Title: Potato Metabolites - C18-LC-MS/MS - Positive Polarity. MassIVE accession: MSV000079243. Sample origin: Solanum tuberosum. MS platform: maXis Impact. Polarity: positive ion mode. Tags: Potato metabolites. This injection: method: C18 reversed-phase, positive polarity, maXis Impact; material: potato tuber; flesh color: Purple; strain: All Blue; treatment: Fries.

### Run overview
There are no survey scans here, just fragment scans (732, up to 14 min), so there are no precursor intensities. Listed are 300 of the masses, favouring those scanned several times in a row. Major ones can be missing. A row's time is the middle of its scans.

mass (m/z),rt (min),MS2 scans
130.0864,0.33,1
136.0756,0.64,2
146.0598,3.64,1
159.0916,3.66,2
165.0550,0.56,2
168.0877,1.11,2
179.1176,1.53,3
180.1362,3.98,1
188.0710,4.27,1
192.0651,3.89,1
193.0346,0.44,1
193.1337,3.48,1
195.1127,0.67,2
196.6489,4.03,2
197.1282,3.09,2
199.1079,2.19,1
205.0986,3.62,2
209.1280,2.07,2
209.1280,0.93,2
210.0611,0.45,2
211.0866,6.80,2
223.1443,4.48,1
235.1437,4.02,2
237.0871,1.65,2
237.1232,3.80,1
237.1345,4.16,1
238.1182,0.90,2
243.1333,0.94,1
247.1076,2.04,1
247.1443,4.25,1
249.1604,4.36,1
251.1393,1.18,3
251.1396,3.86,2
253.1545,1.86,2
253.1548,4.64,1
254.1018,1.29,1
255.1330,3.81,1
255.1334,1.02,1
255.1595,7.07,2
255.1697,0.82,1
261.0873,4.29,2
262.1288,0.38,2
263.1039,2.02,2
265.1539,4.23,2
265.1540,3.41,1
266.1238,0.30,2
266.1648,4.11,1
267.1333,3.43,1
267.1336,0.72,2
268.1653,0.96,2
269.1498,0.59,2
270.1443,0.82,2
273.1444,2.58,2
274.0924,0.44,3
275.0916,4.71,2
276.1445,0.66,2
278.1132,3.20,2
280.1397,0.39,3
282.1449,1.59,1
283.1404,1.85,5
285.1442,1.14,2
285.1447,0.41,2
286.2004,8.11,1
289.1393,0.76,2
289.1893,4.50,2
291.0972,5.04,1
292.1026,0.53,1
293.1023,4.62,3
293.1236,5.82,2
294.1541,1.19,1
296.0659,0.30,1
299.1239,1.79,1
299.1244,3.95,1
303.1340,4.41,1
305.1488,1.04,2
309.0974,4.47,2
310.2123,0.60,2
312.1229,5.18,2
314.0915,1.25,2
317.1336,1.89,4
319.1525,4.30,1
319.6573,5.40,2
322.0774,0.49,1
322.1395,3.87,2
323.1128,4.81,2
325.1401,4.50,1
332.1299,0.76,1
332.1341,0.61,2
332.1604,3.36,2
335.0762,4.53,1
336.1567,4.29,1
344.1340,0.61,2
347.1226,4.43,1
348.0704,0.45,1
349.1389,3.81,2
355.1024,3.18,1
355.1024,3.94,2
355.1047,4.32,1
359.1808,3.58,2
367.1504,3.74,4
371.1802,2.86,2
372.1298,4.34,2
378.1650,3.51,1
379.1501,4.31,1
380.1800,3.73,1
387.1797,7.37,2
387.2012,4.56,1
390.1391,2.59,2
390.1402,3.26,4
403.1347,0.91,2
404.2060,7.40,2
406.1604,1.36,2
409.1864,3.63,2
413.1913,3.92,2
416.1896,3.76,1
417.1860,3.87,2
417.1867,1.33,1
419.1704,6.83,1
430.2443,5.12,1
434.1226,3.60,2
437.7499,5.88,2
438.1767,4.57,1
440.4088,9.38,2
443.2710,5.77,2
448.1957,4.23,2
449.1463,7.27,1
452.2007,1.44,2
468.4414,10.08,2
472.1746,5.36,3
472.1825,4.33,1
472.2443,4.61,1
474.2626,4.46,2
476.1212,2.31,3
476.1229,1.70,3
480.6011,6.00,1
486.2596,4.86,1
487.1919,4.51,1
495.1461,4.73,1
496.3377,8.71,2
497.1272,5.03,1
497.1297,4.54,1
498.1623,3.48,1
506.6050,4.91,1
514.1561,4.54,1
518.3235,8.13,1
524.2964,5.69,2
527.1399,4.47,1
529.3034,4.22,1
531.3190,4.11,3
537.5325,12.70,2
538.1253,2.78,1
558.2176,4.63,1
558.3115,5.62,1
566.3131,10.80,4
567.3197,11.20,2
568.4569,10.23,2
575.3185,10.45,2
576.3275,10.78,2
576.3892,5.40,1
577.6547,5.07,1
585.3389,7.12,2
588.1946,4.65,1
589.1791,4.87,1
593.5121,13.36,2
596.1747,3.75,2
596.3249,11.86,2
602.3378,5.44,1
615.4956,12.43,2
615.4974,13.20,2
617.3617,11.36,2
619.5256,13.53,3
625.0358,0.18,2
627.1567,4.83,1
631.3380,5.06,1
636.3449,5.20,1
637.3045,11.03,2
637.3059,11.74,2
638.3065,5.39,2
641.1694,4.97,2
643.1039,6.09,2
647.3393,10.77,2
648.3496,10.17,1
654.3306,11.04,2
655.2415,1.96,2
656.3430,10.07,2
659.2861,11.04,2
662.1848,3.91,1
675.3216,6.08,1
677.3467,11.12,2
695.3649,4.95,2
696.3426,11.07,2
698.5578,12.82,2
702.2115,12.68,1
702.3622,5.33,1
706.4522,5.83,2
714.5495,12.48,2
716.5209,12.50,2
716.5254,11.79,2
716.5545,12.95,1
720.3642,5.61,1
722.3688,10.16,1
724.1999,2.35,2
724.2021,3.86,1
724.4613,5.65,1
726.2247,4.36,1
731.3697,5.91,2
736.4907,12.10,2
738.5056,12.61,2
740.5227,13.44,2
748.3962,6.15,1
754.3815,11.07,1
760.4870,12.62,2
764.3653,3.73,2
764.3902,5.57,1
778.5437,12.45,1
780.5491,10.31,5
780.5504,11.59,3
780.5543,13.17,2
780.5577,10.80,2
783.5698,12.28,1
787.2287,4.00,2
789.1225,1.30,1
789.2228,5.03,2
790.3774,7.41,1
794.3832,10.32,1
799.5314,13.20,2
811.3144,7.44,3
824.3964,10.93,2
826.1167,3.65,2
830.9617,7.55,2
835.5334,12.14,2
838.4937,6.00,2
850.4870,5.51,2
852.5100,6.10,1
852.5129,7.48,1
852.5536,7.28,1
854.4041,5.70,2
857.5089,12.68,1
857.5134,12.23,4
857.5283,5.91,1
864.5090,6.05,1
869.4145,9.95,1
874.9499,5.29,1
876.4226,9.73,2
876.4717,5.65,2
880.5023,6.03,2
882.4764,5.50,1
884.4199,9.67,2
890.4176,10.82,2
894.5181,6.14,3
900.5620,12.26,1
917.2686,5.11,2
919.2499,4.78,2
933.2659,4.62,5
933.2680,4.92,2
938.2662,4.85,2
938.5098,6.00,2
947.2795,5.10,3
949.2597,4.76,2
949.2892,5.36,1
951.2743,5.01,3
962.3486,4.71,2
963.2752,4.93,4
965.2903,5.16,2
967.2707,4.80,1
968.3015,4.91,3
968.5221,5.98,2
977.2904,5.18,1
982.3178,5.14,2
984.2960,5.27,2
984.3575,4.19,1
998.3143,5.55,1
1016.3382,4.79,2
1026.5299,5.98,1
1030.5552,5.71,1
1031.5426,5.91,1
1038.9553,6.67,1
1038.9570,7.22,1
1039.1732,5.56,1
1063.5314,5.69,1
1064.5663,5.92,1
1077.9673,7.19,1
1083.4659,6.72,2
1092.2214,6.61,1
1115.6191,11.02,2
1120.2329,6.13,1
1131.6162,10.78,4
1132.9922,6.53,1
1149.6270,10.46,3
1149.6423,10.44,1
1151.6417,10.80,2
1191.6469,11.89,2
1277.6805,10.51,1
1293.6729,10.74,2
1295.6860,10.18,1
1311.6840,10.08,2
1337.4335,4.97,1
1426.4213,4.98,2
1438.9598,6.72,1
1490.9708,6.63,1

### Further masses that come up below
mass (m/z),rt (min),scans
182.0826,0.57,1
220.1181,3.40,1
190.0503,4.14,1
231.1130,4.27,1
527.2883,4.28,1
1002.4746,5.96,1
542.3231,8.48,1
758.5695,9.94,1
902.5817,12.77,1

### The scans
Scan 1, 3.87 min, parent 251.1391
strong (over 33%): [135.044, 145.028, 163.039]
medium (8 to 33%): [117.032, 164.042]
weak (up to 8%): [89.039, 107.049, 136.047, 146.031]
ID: Likely Caffeoyl putrescin, NCCCCNC(=O)C=Cc1ccc(O)c(O)c1 (C13H18N2O3, [M+H]+).
Chance of each structure for C13H18N2O3 [M+H]+:
Caffeoyl putrescin, NCCCCNC(=O)C=Cc1ccc(O)c(O)c1 (0.88)
none of these (0.12)
Peak assignments:
89.039: C7H5+ (loss of C6H14N2O3)
117.032: C8H5O+ (loss of C5H14N2O2)
135.044: C8H7O2+ (loss of C5H12N2O)
163.039: C9H7O3+ caffeoyl acylium

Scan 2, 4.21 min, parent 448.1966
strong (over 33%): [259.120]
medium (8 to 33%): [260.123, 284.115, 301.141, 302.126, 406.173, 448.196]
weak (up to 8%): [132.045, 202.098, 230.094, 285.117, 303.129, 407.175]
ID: [M+H]+ of C19H25N7O6; best candidate, uncertain: NC1=NC2NCC(CNc3ccc(C(=O)NC(CCC(=O)O)C(=O)O)cc3)NC2C(=O)N1.
Chance of each structure for C19H25N7O6 [M+H]+:
NC1=NC2NCC(CNc3ccc(C(=O)NC(CCC(=O)O)C(=O)O)cc3)NC2C(=O)N1 (0.59)
none of these (0.41)
Peak assignments:
132.045: C8H6NO+
302.126: C14H16N5O3+ (loss of C5H10N2O3)
406.173: C18H24N5O6+ (loss of CH2N2)
448.196: C19H26N7O6+ (precursor)

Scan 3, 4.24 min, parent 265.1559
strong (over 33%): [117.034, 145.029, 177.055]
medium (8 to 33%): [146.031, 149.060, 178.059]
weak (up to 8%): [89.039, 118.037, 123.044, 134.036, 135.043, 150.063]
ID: Putatively Feruloylputrescine (C14H20N2O3, [M+H]+): COc1cc(C=CC(=O)NCCCCN)ccc1O. (Phenylpropanoids and polyketides > Cinnamic acids and derivatives).
Peak assignments:
89.039: C7H5+ (loss of C7H16N2O3)
117.034: C8H5O+ (loss of C6H16N2O2)
135.043: C8H7O2+ (loss of C6H14N2O)
145.029: C9H5O2+
149.060: C9H9O2+ (loss of C5H12N2O)
177.055: C10H9O3+ feruloyl acylium

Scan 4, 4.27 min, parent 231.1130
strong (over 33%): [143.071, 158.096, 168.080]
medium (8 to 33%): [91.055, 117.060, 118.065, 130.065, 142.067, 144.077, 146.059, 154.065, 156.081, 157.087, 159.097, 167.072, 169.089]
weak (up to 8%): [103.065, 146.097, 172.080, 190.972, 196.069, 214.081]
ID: [M+H]+ of C13H14N2O2. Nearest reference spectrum Tetrahydroharman-3-carboxylic acid, CC1NC(C(=O)O)Cc2c1[nH]c1ccccc21; the fit is partial, so an isomer is as likely.
Peak assignments:
91.055: C7H7+ (loss of C6H8N2O2)
118.065: C8H8N+ (loss of C5H7NO2)
130.065: C9H8N+ (loss of C4H7NO2)
146.059: C9H8NO+ (loss of C4H7NO)
154.065: C11H8N+ (loss of C2H7NO2)
156.081: C11H10N+ (loss of C2H5NO2)
158.096: C11H12N+ (loss of C2H3NO2)
168.080: C12H10N+ (loss of CH5NO2)

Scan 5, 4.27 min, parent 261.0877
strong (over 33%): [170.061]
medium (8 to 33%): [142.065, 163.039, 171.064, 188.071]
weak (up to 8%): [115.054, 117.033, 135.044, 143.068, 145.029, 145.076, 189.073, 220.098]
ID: [M+H]+ of C13H12N2O4; best candidate, uncertain: O=C(O)C1Cc2c([nH]c3ccccc23)C(C(=O)O)N1.
Chance of each structure for C13H12N2O4 [M+H]+:
O=C(O)C1Cc2c([nH]c3ccccc23)C(C(=O)O)N1 (0.58)
none of these (0.42)
Peak assignments:
115.054: C9H7+ (loss of C4H6N2O4)
117.033: C8H5O+ (loss of C5H8N2O3)
135.044: C8H7O2+ (loss of C5H6N2O2)
142.065: C10H8N+ (loss of C3H5NO4)
145.029: C9H5O2+ (loss of C4H8N2O2)
145.076: C9H9N2+ (loss of C4H4O4)
163.039: C9H7O3+ (loss of C4H6N2O)
170.061: C11H8NO+ (loss of C2H5NO3)
188.071: C11H10NO2+ (loss of C2H3NO2)

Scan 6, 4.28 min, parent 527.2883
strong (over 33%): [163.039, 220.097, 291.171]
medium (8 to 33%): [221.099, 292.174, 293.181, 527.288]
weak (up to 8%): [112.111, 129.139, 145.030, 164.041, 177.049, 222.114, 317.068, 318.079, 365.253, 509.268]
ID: [M+H]+ of C28H38N4O6; best candidate, uncertain: O=C(C=Cc1ccc(O)c(O)c1)NCCCNCCCCNCCCNC(=O)C=Cc1ccc(O)c(O)c1. Class: Cinnamic acids and derivatives.
Chance of each structure for C28H38N4O6 [M+H]+:
O=C(C=Cc1ccc(O)c(O)c1)NCCCNCCCCNCCCNC(=O)C=Cc1ccc(O)c(O)c1 (0.62)
NCCCNCCCCN(CCCNC(=O)C=Cc1ccc(O)c(O)c1)C(=O)C=Cc1ccc(O)c(O)c1 (0.04)
NCCCN(CCCCN(CCCN)C(=O)C=Cc1ccc(O)c(O)c1)C(=O)C=Cc1ccc(O)c(O)c1 (0.04)
none of these (0.30)
Peak assignments:
112.111: C7H14N+
129.139: C7H17N2+
163.039: C9H7O3+
220.097: C12H14NO3+
222.114: C12H16NO3+
291.171: C16H23N2O3+
293.181: C11H25N4O5+
527.288: C28H39N4O6+ (precursor)

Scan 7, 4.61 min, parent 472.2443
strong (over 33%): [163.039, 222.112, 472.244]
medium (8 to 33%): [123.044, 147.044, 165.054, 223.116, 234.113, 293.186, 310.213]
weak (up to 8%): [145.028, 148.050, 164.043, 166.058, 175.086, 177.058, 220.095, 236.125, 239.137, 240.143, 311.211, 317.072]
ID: [M+H]+ of C25H33N3O6; best candidate, uncertain: O=C(C=Cc1ccc(O)c(O)c1)NCCCCNCCCNC(=O)CCc1ccc(O)c(O)c1. Class: Phenols.
Chance of each structure for C25H33N3O6 [M+H]+:
O=C(C=Cc1ccc(O)c(O)c1)NCCCCNCCCNC(=O)CCc1ccc(O)c(O)c1 (0.58)
none of these (0.42)
Peak assignments:
123.044: C7H7O2+
145.028: C9H5O2+
147.044: C9H7O2+
148.050: C7H6N3O+
163.039: C9H7O3+
165.054: C9H9O3+
175.086: C10H11N2O+
222.112: C12H16NO3+
234.113: C13H16NO3+
236.125: C8H18N3O5+
239.137: C12H19N2O3+
240.143: C9H22NO6+
293.186: C16H25N2O3+ (loss of C9H9NO3)
311.211: C20H27N2O+ (loss of C5H7NO5)
472.244: C25H34N3O6+ (precursor)

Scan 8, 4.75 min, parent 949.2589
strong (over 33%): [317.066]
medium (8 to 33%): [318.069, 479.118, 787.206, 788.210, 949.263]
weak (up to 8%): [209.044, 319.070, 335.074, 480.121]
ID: [M]+ of C43H49O24; a weak lead is COc1cc(-c2[o+]c3cc(O)cc(OC4OC(CO)C(O)C(O)C4O)c3cc2OC2OC(COC3OC(C)C(OC(=O)C=Cc4ccc(O)c(O)c4)C(O)C3O)C(O)C(O)C2O)cc(O)c1O or something close to it. Class: Flavonoids.
Chance of each structure for C43H49O24 [M]+:
COc1cc(-c2[o+]c3cc(O)cc(OC4OC(CO)C(O)C(O)C4O)c3cc2OC2OC(COC3OC(C)C(OC(=O)C=Cc4ccc(O)c(O)c4)C(O)C3O)C(O)C(O)C2O)cc(O)c1O (0.38)
COc1cc(-c2[o+]c3cc(O)cc(OC4OC(CO)C(O)C(O)C4O)c3cc2OC2OC(COC3OC(C)C(O)C(O)C3O)C(O)C(OC(=O)C=Cc3ccc(O)c(O)c3)C2O)cc(O)c1O (0.06)
none of these (0.56)
Peak assignments:
317.066: C16H13O7+
335.074: C16H15O8+
479.118: C22H23O12+
787.206: C37H39O19+ (loss of C6H10O5)
949.263: C43H49O24+ (precursor)

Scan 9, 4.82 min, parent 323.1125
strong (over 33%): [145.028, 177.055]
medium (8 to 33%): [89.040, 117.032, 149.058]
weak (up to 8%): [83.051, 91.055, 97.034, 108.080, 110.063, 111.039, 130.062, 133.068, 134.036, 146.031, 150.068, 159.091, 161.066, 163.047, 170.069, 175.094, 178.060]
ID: [M+H-H2O]+ of C16H20O8; a weak lead is COc1cc(C=CC(=O)OC2C(C)OC(O)C(O)C2O)ccc1O or something close to it.
Chance of each structure for C16H20O8 [M+H-H2O]+:
COc1cc(C=CC(=O)OC2C(C)OC(O)C(O)C2O)ccc1O (0.40)
COc1cc(C=CC(=O)OC2C(O)C(C)OC(O)C2O)ccc1O (0.06)
COc1cc(C=CC(=O)OC2C(O)OC(C)C(O)C2O)ccc1O (0.06)
none of these (0.48)
Peak assignments:
89.040: C7H5+
91.055: C7H7+
117.032: C8H5O+
145.028: C9H5O2+ (loss of C7H14O5)
149.058: C9H9O2+ (loss of C7H10O5)
177.055: C10H9O3+ (loss of C6H10O4)

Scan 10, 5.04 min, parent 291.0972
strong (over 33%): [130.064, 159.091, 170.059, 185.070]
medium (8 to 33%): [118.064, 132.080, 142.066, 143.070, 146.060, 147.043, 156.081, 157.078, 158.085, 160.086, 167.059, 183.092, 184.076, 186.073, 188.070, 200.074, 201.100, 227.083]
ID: [M+H]+ of C14H14N2O5; best candidate, uncertain: Malonyltryptophan, O=C(O)CC(=O)NC(Cc1c[nH]c2ccccc12)C(=O)O. Class: Carboxylic acids and derivatives.
Chance of each structure for C14H14N2O5 [M+H]+:
Malonyltryptophan, O=C(O)CC(=O)NC(Cc1c[nH]c2ccccc12)C(=O)O (0.65)
none of these (0.35)
Peak assignments:
118.064: C8H8N+ (loss of C6H7NO5)
130.064: C9H8N+ (loss of C5H7NO5)
132.080: C9H10N+ (loss of C5H5NO5)
142.066: C10H8N+ (loss of C4H7NO5)
146.060: C9H8NO+ (loss of C5H7NO4)
147.043: C9H7O2+ (loss of C5H8N2O3)
156.081: C11H10N+ (loss of C3H5NO5)
159.091: C10H11N2+ (loss of C4H4O5)
167.059: C11H7N2+ (loss of C3H8O5)
170.059: C11H8NO+ (loss of C3H7NO4)
183.092: C12H11N2+ (loss of C2H4O5)
184.076: C12H10NO+ (loss of C2H5NO4)
185.070: C11H9N2O+ (loss of C3H6O4)
188.070: C11H10NO2+ (loss of C3H5NO3)
201.100: C12H13N2O+ (loss of C2H2O4)
227.083: C13H11N2O2+ (loss of CH2O2 + H2O)

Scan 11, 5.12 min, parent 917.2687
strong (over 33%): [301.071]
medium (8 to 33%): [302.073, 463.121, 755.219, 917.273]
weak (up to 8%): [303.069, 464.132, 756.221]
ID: C43H49O22, [M]+, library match (level 2). SMILES COc1cc(-c2[o+]c3cccc(OC4OC(CO)C(O)C(O)C4O)c3cc2OC2OC(COC3OC(C)C(OC(=O)C=Cc4ccc(O)cc4)C(O)C3O)C(O)C(O)C2O)cc(O)c1O Regioisomers cannot be ruled out by MS2.
Peak assignments:
301.071: C16H13O6+
755.219: C37H39O17+ (loss of C6H10O5)
917.273: C43H49O22+ (precursor)

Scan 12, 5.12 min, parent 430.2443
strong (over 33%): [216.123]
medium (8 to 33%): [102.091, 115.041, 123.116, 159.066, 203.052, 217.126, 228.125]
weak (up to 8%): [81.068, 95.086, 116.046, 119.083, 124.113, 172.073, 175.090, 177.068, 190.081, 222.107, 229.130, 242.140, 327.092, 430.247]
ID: Likely COC(=O)CCC(=O)OCCN1C(C)(C)CC(OC(=O)CCC(=O)OC)CC1(C)C (C21H35NO8, [M+H]+). A better scan would help confirm this.
Chance of each structure for C21H35NO8 [M+H]+:
COC(=O)CCC(=O)OCCN1C(C)(C)CC(OC(=O)CCC(=O)OC)CC1(C)C (0.72)
none of these (0.28)
Peak assignments:
95.086: C7H11+
102.091: C5H12NO+
123.116: C9H15+
124.113: C8H14N+
159.066: C7H11O4+
177.068: C14H9+
216.123: C10H18NO4+
228.125: C11H18NO4+
242.140: C12H20NO4+ (loss of C9H16O4)
430.247: C21H36NO8+ (precursor)

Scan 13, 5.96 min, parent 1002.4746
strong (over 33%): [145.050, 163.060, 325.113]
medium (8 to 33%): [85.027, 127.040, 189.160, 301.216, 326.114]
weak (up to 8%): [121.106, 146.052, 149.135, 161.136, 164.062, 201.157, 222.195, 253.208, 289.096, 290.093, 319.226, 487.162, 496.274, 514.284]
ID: [M+NH4]+ of C44H72O24; a weak lead is CC1(C(=O)OC2OC(CO)C(O)C(O)C2O)CCCC2(C)C3CCC4(OC5OC(CO)C(O)C(OC6OC(CO)C(O)C(O)C6O)C5OC5OC(CO)C(O)C(O)C5O)CC3(CCC12)CC4(C)O or something close to it.
Chance of each structure for C44H72O24 [M+NH4]+:
CC1(C(=O)OC2OC(CO)C(O)C(O)C2O)CCCC2(C)C3CCC4(OC5OC(CO)C(O)C(OC6OC(CO)C(O)C(O)C6O)C5OC5OC(CO)C(O)C(O)C5O)CC3(CCC12)CC4(C)O (0.40)
CC1(C(=O)OC2OC(CO)C(O)C(O)C2OC2OC(CO)C(O)C(O)C2O)CCCC2(C)C3CCC4(OC5OC(CO)C(O)C(O)C5OC5OC(CO)C(O)C(O)C5O)CC3(CCC12)CC4(C)O (in silico) (0.03)
none of these (0.57)
Peak assignments:
85.027: C4H5O2+
127.040: C6H7O3+
145.050: C6H9O4+
163.060: C6H11O5+
301.216: C20H29O2+
319.226: C20H31O3+
325.113: C12H21O10+
496.274: C22H42NO11+

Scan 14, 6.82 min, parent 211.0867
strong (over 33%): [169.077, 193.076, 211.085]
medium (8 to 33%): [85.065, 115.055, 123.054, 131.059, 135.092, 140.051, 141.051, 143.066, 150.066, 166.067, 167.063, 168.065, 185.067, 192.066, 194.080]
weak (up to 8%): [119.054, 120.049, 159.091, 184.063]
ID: Likely 1-acetyl beta carboline, CC(=O)c1nccc2c1[nH]c1ccccc12 (C13H10N2O, [M+H]+). Class: Harmala alkaloids.
Chance of each structure for C13H10N2O [M+H]+:
1-acetyl beta carboline, CC(=O)c1nccc2c1[nH]c1ccccc12 (0.88)
none of these (0.12)
Peak assignments:
115.055: C9H7+ (loss of C4H4N2O)
123.054: C6H7N2O+ (loss of C7H4)
131.059: C8H7N2+ (loss of C5H4O)
140.051: C10H6N+ (loss of C3H5NO)
169.077: C11H9N2+ (loss of C2H2O)
193.076: C13H9N2+ (loss of H2O)
211.085: C13H11N2O+ (precursor)

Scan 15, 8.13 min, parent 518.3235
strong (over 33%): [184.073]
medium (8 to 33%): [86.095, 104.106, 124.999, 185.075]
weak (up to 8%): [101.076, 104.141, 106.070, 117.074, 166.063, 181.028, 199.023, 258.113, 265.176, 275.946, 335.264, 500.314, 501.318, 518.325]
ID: [M+H]+ of LPC 18:3, C26H48NO7P (rule-based lipid annotation).
Peak assignments:
86.095: C5H12N+
104.106: C5H14NO+
124.999: C2H6O4P+
166.063: C5H13NO3P+
184.073: C5H15NO4P+
258.113: C15H16NO3+
518.325: C26H49NO7P+ (precursor)

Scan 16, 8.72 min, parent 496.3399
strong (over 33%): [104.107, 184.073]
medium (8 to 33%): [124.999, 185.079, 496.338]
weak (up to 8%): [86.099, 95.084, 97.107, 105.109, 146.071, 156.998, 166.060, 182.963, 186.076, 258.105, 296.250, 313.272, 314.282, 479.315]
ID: lysophosphatidylcholine; LPC 16:0; C24H50NO7P; [M+H]+.
Peak assignments:
104.107: C5H14NO+
124.999: C2H6O4P+
184.073: C5H15NO4P+
313.272: C19H37O3+ (loss of C5H14NO4P)
496.338: C24H51NO7P+ (precursor)

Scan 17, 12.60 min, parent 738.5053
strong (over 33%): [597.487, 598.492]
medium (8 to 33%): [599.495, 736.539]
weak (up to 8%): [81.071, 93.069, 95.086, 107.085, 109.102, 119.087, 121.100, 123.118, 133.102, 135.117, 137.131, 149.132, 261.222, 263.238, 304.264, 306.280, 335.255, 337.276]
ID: PE 36:5, C41H72NO8P, [M+H]+; phosphatidylethanolamine by its class-specific fragments.
Peak assignments:
95.086: C7H11+
107.085: C8H11+
121.100: C9H13+
123.118: C9H15+
149.132: C11H17+
261.222: C18H29O+
263.238: C18H31O+
304.264: C20H34NO+
306.280: C20H36NO+
335.255: C21H35O3+
597.487: C39H65O4+ (loss of C2H8NO4P)
598.492: C35H69NO4P+ (loss of C6H4O4)

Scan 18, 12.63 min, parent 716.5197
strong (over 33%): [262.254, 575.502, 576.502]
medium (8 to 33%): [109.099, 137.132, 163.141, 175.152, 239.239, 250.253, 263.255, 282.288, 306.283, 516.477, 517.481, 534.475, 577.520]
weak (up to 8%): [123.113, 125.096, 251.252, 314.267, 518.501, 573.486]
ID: Lipid: PE 34:2 (C39H74NO8P, [M+H]+).
Peak assignments:
125.096: C8H13O+
137.132: C10H17+
239.239: C16H31O+
250.253: C17H32N+
262.254: C18H32N+
314.267: C18H36NO3+
516.477: C34H62NO2+
573.486: C37H65O4+
575.502: C37H67O4+ (loss of C2H8NO4P)
577.520: C37H69O4+ (loss of C2H6NO4P)

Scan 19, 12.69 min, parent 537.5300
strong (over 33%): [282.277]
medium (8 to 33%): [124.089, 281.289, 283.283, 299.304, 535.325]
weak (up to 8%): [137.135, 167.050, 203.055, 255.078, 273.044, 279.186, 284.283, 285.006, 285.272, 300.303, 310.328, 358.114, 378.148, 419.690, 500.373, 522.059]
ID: Likely N-[2-(hexadecanoylamino)ethyl]hexadecanamide, CCCCCCCCCCCCCCCC(=O)NCCNC(=O)CCCCCCCCCCCCCCC or a close isomer (C34H68N2O2, [M+H]+).
Peak assignments:
282.277: C18H36NO+
299.304: C18H39N2O+

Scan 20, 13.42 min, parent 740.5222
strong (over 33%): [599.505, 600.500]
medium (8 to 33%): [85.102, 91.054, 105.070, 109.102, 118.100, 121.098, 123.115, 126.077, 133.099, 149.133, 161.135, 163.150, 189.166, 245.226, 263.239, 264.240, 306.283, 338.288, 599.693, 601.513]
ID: Lipid: PE 36:4 (C41H74NO8P, [M+H]+).
Peak assignments:
85.102: C6H13+
91.054: C7H7+
105.070: C8H9+
109.102: C8H13+
123.115: C9H15+
149.133: C11H17+
245.226: C18H29+
263.239: C18H31O+
599.505: C39H67O4+ (loss of C2H8NO4P)
600.500: C38H66NO4+ (loss of C3H9O4P)

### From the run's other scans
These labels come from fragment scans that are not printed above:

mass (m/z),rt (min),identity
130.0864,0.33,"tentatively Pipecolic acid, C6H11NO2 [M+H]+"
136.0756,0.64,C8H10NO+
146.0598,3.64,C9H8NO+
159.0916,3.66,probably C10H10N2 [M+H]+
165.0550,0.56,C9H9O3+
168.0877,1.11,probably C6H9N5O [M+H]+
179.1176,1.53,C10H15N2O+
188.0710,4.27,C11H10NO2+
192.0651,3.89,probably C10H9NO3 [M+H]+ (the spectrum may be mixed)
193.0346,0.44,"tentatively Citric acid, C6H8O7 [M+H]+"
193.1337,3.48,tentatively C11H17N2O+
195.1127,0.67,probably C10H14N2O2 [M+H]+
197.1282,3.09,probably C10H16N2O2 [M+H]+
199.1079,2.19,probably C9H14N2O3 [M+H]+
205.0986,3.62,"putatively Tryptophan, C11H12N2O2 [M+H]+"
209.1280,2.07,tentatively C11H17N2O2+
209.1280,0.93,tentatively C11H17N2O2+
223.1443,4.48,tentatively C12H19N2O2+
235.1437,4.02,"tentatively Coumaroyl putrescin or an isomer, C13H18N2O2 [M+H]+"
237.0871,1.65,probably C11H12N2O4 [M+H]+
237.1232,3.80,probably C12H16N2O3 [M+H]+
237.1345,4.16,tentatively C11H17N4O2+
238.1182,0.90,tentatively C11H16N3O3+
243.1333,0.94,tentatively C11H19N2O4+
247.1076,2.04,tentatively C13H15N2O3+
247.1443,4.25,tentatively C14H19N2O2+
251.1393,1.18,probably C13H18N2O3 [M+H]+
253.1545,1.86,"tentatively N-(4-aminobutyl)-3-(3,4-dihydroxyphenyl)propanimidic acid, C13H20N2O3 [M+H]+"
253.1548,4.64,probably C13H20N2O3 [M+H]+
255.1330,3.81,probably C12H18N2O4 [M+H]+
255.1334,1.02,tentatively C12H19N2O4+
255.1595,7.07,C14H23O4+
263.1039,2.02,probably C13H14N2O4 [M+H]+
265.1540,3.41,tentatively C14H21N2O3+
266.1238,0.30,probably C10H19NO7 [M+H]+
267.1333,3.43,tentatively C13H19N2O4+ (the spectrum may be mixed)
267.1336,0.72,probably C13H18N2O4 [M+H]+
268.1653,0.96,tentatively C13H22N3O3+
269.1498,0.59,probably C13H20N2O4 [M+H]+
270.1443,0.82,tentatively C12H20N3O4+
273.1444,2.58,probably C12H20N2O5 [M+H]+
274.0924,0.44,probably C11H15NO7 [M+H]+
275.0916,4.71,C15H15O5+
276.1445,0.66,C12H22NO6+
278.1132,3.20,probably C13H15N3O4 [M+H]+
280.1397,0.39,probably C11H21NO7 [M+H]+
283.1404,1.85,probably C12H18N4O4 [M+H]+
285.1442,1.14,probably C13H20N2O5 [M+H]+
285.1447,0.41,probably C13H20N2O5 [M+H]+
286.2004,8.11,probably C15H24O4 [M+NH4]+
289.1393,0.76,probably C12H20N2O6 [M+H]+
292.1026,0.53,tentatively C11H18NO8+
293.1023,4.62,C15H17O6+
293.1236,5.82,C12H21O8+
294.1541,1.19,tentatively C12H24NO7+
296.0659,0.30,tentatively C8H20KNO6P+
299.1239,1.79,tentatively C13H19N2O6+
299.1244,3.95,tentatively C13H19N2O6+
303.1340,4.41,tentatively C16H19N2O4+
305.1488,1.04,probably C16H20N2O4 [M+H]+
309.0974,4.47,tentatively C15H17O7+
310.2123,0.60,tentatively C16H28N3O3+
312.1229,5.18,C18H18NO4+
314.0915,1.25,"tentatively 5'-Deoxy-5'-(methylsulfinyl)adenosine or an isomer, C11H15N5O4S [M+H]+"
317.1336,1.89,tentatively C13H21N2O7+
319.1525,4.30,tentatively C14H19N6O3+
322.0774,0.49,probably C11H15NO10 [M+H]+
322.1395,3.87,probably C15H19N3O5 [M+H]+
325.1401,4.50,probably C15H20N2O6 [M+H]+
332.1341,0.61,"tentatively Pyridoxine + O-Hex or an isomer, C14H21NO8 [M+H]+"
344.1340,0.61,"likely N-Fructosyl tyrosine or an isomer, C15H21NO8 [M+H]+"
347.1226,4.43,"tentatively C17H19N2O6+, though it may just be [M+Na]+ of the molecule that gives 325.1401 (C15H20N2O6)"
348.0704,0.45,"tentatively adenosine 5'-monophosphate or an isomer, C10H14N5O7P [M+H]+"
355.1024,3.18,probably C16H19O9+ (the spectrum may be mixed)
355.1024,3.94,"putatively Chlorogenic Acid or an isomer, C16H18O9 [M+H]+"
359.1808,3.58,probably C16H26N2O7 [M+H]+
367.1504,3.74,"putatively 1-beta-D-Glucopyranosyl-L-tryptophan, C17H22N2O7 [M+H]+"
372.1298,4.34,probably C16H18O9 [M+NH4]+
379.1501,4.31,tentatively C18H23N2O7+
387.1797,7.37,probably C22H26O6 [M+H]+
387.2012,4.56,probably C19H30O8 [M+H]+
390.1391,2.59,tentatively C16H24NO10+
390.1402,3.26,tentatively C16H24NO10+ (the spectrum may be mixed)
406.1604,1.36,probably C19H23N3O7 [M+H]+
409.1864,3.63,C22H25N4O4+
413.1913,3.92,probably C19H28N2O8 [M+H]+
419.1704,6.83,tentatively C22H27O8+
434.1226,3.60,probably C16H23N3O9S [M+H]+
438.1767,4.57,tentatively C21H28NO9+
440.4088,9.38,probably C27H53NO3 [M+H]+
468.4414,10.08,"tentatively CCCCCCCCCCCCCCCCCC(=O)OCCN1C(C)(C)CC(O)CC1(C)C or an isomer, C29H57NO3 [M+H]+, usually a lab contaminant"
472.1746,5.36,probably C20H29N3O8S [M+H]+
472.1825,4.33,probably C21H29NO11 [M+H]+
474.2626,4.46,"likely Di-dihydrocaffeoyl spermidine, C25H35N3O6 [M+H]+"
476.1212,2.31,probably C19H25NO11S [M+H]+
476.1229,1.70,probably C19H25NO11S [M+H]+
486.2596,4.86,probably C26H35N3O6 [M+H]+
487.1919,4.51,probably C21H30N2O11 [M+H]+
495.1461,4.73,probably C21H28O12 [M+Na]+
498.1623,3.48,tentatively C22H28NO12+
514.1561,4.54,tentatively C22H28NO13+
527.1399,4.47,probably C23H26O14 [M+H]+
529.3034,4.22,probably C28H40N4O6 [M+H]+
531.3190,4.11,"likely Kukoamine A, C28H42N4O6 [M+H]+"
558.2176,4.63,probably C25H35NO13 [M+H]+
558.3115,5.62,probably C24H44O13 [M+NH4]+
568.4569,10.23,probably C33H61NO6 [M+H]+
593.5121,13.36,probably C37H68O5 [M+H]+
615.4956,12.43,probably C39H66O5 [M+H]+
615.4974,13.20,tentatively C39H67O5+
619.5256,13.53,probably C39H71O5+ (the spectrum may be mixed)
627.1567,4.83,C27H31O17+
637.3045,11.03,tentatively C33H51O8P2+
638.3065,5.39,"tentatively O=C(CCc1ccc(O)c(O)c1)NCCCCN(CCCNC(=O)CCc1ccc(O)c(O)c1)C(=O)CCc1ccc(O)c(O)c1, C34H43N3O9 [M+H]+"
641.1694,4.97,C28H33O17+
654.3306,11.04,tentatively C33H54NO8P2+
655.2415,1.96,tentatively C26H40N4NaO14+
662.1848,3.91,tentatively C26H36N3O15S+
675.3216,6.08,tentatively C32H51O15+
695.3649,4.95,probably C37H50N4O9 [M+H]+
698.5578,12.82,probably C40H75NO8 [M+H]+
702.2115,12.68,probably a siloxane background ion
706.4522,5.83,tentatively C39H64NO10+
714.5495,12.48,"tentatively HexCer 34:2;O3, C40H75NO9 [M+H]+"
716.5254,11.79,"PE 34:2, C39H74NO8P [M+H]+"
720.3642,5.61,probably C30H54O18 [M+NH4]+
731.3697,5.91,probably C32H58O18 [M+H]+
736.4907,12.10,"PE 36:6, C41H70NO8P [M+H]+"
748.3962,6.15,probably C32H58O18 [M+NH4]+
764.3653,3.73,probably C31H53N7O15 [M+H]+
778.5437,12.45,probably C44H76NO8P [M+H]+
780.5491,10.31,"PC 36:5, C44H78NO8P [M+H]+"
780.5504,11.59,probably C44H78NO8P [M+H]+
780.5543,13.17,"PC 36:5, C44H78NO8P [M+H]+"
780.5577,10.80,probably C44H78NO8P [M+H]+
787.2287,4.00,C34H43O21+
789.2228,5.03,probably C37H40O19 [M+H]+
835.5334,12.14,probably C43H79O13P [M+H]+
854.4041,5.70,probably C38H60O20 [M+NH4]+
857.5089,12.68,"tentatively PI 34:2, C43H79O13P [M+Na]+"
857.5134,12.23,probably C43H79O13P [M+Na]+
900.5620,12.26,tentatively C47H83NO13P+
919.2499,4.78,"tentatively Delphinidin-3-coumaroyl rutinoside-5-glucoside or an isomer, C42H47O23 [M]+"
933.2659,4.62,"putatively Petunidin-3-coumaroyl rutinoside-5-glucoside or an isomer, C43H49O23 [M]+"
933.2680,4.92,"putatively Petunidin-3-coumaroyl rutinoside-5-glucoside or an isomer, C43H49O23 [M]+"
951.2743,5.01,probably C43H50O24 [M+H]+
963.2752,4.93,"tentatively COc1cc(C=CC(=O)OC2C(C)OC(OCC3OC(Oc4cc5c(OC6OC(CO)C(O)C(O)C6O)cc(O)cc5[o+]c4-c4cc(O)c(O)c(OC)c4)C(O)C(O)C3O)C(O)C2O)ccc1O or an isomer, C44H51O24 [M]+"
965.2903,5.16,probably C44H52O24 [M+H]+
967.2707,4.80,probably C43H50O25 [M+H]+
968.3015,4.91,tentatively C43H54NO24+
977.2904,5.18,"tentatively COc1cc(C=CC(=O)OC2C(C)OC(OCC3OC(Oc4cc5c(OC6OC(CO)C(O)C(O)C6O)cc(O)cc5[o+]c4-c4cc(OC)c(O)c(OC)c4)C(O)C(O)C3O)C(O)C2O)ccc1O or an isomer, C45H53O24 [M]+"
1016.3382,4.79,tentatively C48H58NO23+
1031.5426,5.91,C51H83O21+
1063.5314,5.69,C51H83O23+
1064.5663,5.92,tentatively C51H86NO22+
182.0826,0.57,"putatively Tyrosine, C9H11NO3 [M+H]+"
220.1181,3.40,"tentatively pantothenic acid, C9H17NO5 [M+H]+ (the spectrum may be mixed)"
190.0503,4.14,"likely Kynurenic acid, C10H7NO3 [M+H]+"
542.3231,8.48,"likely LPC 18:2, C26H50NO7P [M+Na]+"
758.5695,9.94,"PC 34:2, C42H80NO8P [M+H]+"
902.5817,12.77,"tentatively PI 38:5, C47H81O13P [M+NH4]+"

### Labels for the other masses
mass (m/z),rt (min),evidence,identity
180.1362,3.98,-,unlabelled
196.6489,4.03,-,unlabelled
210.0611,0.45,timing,probably [M+NH4]+ of the molecule that gives 193.0346 (tentatively Citric acid)
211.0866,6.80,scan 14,"likely 1-acetyl beta carboline, C13H10N2O [M+H]+"
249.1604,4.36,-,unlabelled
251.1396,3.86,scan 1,"likely Caffeoyl putrescin, C13H18N2O3 [M+H]+"
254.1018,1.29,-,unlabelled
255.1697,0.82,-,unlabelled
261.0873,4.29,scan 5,"tentatively O=C(O)C1Cc2c([nH]c3ccccc23)C(C(=O)O)N1, C13H12N2O4 [M+H]+"
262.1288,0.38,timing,probably [M+H-H2O]+ of the molecule that gives 280.1397 (C11H21NO7)
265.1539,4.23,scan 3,"putatively Feruloylputrescine, C14H20N2O3 [M+H]+"
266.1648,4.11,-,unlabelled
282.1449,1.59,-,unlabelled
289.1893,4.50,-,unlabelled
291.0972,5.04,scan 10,"tentatively Malonyltryptophan, C14H14N2O5 [M+H]+"
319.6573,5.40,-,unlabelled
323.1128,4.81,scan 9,"tentatively COc1cc(C=CC(=O)OC2C(C)OC(O)C(O)C2O)ccc1O or an isomer, C16H20O8 [M+H-H2O]+"
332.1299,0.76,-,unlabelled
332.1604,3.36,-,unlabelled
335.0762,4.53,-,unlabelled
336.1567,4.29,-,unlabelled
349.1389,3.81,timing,probably [M+H-H2O]+ of the molecule that gives 367.1504 (putatively 1-beta-D-Glucopyranosyl-L-tryptophan)
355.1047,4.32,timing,probably [M+H]+ of the molecule that gives 372.1298 (C16H18O9)
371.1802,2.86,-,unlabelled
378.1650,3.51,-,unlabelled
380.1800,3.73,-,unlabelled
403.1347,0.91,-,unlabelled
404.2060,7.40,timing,probably [M+NH4]+ of the molecule that gives 387.1797 (C22H26O6)
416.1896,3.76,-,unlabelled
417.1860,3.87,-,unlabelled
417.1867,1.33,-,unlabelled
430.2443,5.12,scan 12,"likely COC(=O)CCC(=O)OCCN1C(C)(C)CC(OC(=O)CCC(=O)OC)CC1(C)C, C21H35NO8 [M+H]+, usually a lab contaminant"
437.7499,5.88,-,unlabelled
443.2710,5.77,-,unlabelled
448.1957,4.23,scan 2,"tentatively NC1=NC2NCC(CNc3ccc(C(=O)NC(CCC(=O)O)C(=O)O)cc3)NC2C(=O)N1, C19H25N7O6 [M+H]+"
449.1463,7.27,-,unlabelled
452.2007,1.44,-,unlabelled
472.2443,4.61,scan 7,"tentatively O=C(C=Cc1ccc(O)c(O)c1)NCCCCNCCCNC(=O)CCc1ccc(O)c(O)c1, C25H33N3O6 [M+H]+"
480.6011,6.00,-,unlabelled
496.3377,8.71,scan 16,"LPC 16:0, C24H50NO7P [M+H]+"
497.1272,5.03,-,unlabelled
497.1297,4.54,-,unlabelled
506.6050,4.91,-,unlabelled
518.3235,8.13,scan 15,"LPC 18:3, C26H48NO7P [M+H]+"
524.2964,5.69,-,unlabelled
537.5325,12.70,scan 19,"likely N-[2-(hexadecanoylamino)ethyl]hexadecanamide or an isomer, C34H68N2O2 [M+H]+, usually a lab contaminant"
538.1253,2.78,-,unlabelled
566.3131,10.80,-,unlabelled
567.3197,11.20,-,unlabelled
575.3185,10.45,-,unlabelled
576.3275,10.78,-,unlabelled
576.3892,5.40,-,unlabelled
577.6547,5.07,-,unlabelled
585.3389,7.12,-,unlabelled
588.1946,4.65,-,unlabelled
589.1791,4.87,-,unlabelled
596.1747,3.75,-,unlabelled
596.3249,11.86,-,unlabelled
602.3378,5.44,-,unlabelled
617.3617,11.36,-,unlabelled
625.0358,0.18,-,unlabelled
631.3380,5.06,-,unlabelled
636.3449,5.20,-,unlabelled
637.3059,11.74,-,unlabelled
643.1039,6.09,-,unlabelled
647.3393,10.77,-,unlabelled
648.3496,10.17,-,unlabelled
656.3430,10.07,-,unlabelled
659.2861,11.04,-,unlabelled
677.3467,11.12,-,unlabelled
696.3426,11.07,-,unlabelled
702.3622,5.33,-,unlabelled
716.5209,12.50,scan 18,"PE 34:2, C39H74NO8P [M+H]+"
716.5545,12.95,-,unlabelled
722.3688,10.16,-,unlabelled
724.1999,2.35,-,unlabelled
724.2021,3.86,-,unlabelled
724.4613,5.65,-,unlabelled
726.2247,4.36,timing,probably [2M+NH4]+ of the molecule that gives 372.1298 (C16H18O9)
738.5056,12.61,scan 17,"PE 36:5, C41H72NO8P [M+H]+"
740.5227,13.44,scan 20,"PE 36:4, C41H74NO8P [M+H]+"
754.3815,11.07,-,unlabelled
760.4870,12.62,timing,probably [M+Na]+ of the molecule that gives 738.5056 (PE 36:5)
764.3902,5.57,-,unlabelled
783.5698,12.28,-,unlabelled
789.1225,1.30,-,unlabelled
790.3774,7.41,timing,probably [2M+NH4]+ of the molecule that gives 387.1797 (C22H26O6)
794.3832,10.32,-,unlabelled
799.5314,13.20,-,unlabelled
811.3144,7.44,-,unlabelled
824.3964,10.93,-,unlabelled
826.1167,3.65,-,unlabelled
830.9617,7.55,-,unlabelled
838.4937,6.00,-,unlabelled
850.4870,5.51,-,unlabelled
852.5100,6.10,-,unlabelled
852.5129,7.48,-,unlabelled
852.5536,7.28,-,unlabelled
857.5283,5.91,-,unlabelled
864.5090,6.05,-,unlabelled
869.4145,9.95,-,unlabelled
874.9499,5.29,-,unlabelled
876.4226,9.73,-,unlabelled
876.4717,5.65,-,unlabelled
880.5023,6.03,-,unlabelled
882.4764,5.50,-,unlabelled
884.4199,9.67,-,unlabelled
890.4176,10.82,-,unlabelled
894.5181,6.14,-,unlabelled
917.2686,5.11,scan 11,"putatively COc1cc(-c2[o+]c3cccc(OC4OC(CO)C(O)C(O)C4O)c3cc2OC2OC(COC3OC(C)C(OC(=O)C=Cc4ccc(O)cc4)C(O)C3O)C(O)C(O)C2O)cc(O)c1O or an isomer, C43H49O22 [M]+"
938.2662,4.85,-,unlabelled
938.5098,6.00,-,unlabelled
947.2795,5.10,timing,probably [M+H-H2O]+ of the molecule that gives 965.2903 (C44H52O24)
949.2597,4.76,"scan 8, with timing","tentatively COc1cc(-c2[o+]c3cc(O)cc(OC4OC(CO)C(O)C(O)C4O)c3cc2OC2OC(COC3OC(C)C(OC(=O)C=Cc4ccc(O)c(O)c4)C(O)C3O)C(O)C(O)C2O)cc(O)c1O or an isomer, C43H49O24 [M]+, though it may just be [M+H-H2O]+ of the molecule that gives 967.2707 (C43H50O25)"
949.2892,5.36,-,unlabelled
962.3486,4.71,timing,probably [2M+NH4]+ of the molecule that gives 495.1461 (C21H28O12)
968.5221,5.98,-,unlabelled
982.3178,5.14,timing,probably [M+NH4]+ of the molecule that gives 965.2903 (C44H52O24)
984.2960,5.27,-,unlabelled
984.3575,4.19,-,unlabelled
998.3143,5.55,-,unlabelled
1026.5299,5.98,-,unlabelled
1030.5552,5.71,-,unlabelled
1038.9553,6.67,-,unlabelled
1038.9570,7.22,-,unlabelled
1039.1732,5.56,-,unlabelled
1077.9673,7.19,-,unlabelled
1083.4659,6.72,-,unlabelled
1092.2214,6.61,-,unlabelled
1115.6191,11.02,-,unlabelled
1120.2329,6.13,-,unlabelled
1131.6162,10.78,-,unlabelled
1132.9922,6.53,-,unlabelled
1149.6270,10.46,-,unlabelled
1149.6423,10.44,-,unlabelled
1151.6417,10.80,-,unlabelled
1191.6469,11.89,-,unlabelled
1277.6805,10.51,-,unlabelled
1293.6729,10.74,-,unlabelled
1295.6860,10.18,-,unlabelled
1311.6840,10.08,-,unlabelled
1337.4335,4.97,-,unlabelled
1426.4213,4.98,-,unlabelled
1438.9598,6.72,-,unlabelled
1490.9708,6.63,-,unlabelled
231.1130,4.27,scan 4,"tentatively Tetrahydroharman-3-carboxylic acid or an isomer, C13H14N2O2 [M+H]+"
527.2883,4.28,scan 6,"tentatively O=C(C=Cc1ccc(O)c(O)c1)NCCCNCCCCNCCCNC(=O)C=Cc1ccc(O)c(O)c1, C28H38N4O6 [M+H]+"
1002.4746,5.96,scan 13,"tentatively CC1(C(=O)OC2OC(CO)C(O)C(O)C2O)CCCC2(C)C3CCC4(OC5OC(CO)C(O)C(OC6OC(CO)C(O)C(O)C6O)C5OC5OC(CO)C(O)C(O)C5O)CC3(CCC12)CC4(C)O or an isomer, C44H72O24 [M+NH4]+"

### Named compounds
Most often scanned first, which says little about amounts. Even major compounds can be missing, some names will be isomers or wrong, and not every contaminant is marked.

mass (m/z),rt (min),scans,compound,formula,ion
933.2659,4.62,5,putatively Petunidin-3-coumaroyl rutinoside-5-glucoside or an isomer,C43H49O23,[M]+
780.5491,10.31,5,PC 36:5,C44H78NO8P,[M+H]+
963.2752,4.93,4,tentatively COc1cc(C=CC(=O)OC2C(C)OC(OCC3OC(Oc4cc5c(OC6OC(CO)C(O)C(O)C6O)cc(O)cc5[o+]c4-c4cc(O)c(O)c(OC)c4)C(O)C(O)C3O)C(O)C2O)ccc1O or an isomer,C44H51O24,[M]+
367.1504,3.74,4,putatively 1-beta-D-Glucopyranosyl-L-tryptophan,C17H22N2O7,[M+H]+
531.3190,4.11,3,likely Kukoamine A,C28H42N4O6,[M+H]+
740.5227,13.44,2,PE 36:4,C41H74NO8P,[M+H]+
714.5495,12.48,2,tentatively HexCer 34:2;O3,C40H75NO9,[M+H]+
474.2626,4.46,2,likely Di-dihydrocaffeoyl spermidine,C25H35N3O6,[M+H]+
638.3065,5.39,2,tentatively O=C(CCc1ccc(O)c(O)c1)NCCCCN(CCCNC(=O)CCc1ccc(O)c(O)c1)C(=O)CCc1ccc(O)c(O)c1,C34H43N3O9,[M+H]+
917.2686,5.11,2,putatively COc1cc(-c2[o+]c3cccc(OC4OC(CO)C(O)C(O)C4O)c3cc2OC2OC(COC3OC(C)C(OC(=O)C=Cc4ccc(O)cc4)C(O)C3O)C(O)C(O)C2O)cc(O)c1O or an isomer,C43H49O22,[M]+
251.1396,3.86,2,likely Caffeoyl putrescin,C13H18N2O3,[M+H]+
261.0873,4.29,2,tentatively O=C(O)C1Cc2c([nH]c3ccccc23)C(C(=O)O)N1,C13H12N2O4,[M+H]+
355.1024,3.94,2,putatively Chlorogenic Acid or an isomer,C16H18O9,[M+H]+
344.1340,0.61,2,likely N-Fructosyl tyrosine or an isomer,C15H21NO8,[M+H]+
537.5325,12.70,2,"likely N-[2-(hexadecanoylamino)ethyl]hexadecanamide or an isomer, usually a lab contaminant",C34H68N2O2,[M+H]+
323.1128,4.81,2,tentatively COc1cc(C=CC(=O)OC2C(C)OC(O)C(O)C2O)ccc1O or an isomer,C16H20O8,[M+H-H2O]+
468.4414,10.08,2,"tentatively CCCCCCCCCCCCCCCCCC(=O)OCCN1C(C)(C)CC(O)CC1(C)C or an isomer, usually a lab contaminant",C29H57NO3,[M+H]+
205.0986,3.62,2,putatively Tryptophan,C11H12N2O2,[M+H]+
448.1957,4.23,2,tentatively NC1=NC2NCC(CNc3ccc(C(=O)NC(CCC(=O)O)C(=O)O)cc3)NC2C(=O)N1,C19H25N7O6,[M+H]+
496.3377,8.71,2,LPC 16:0,C24H50NO7P,[M+H]+
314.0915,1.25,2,tentatively 5'-Deoxy-5'-(methylsulfinyl)adenosine or an isomer,C11H15N5O4S,[M+H]+
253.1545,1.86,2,"tentatively N-(4-aminobutyl)-3-(3,4-dihydroxyphenyl)propanimidic acid",C13H20N2O3,[M+H]+
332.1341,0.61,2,tentatively Pyridoxine + O-Hex or an isomer,C14H21NO8,[M+H]+
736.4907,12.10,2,PE 36:6,C41H70NO8P,[M+H]+
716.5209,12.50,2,PE 34:2,C39H74NO8P,[M+H]+
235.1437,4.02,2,tentatively Coumaroyl putrescin or an isomer,C13H18N2O2,[M+H]+
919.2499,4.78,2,tentatively Delphinidin-3-coumaroyl rutinoside-5-glucoside or an isomer,C42H47O23,[M]+
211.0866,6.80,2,likely 1-acetyl beta carboline,C13H10N2O,[M+H]+
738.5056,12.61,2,PE 36:5,C41H72NO8P,[M+H]+
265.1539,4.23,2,putatively Feruloylputrescine,C14H20N2O3,[M+H]+
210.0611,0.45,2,tentatively Citric acid,C6H8O7,probably [M+NH4]+
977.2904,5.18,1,tentatively COc1cc(C=CC(=O)OC2C(C)OC(OCC3OC(Oc4cc5c(OC6OC(CO)C(O)C(O)C6O)cc(O)cc5[o+]c4-c4cc(OC)c(O)c(OC)c4)C(O)C(O)C3O)C(O)C2O)ccc1O or an isomer,C45H53O24,[M]+
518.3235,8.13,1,LPC 18:3,C26H48NO7P,[M+H]+
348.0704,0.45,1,tentatively adenosine 5'-monophosphate or an isomer,C10H14N5O7P,[M+H]+
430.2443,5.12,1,"likely COC(=O)CCC(=O)OCCN1C(C)(C)CC(OC(=O)CCC(=O)OC)CC1(C)C, usually a lab contaminant",C21H35NO8,[M+H]+
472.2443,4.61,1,tentatively O=C(C=Cc1ccc(O)c(O)c1)NCCCCNCCCNC(=O)CCc1ccc(O)c(O)c1,C25H33N3O6,[M+H]+
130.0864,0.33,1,tentatively Pipecolic acid,C6H11NO2,[M+H]+
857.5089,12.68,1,tentatively PI 34:2,C43H79O13P,[M+Na]+
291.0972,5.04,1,tentatively Malonyltryptophan,C14H14N2O5,[M+H]+
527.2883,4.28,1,tentatively O=C(C=Cc1ccc(O)c(O)c1)NCCCNCCCCNCCCNC(=O)C=Cc1ccc(O)c(O)c1,C28H38N4O6,[M+H]+
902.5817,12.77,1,tentatively PI 38:5,C47H81O13P,[M+NH4]+
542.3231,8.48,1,likely LPC 18:2,C26H50NO7P,[M+Na]+
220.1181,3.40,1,tentatively pantothenic acid (the spectrum may be mixed),C9H17NO5,[M+H]+
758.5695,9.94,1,PC 34:2,C42H80NO8P,[M+H]+
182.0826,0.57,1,putatively Tyrosine,C9H11NO3,[M+H]+
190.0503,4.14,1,likely Kynurenic acid,C10H7NO3,[M+H]+
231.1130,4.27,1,tentatively Tetrahydroharman-3-carboxylic acid or an isomer,C13H14N2O2,[M+H]+
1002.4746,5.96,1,tentatively CC1(C(=O)OC2OC(CO)C(O)C(O)C2O)CCCC2(C)C3CCC4(OC5OC(CO)C(O)C(OC6OC(CO)C(O)C(O)C6O)C5OC5OC(CO)C(O)C(O)C5O)CC3(CCC12)CC4(C)O or an isomer,C44H72O24,[M+NH4]+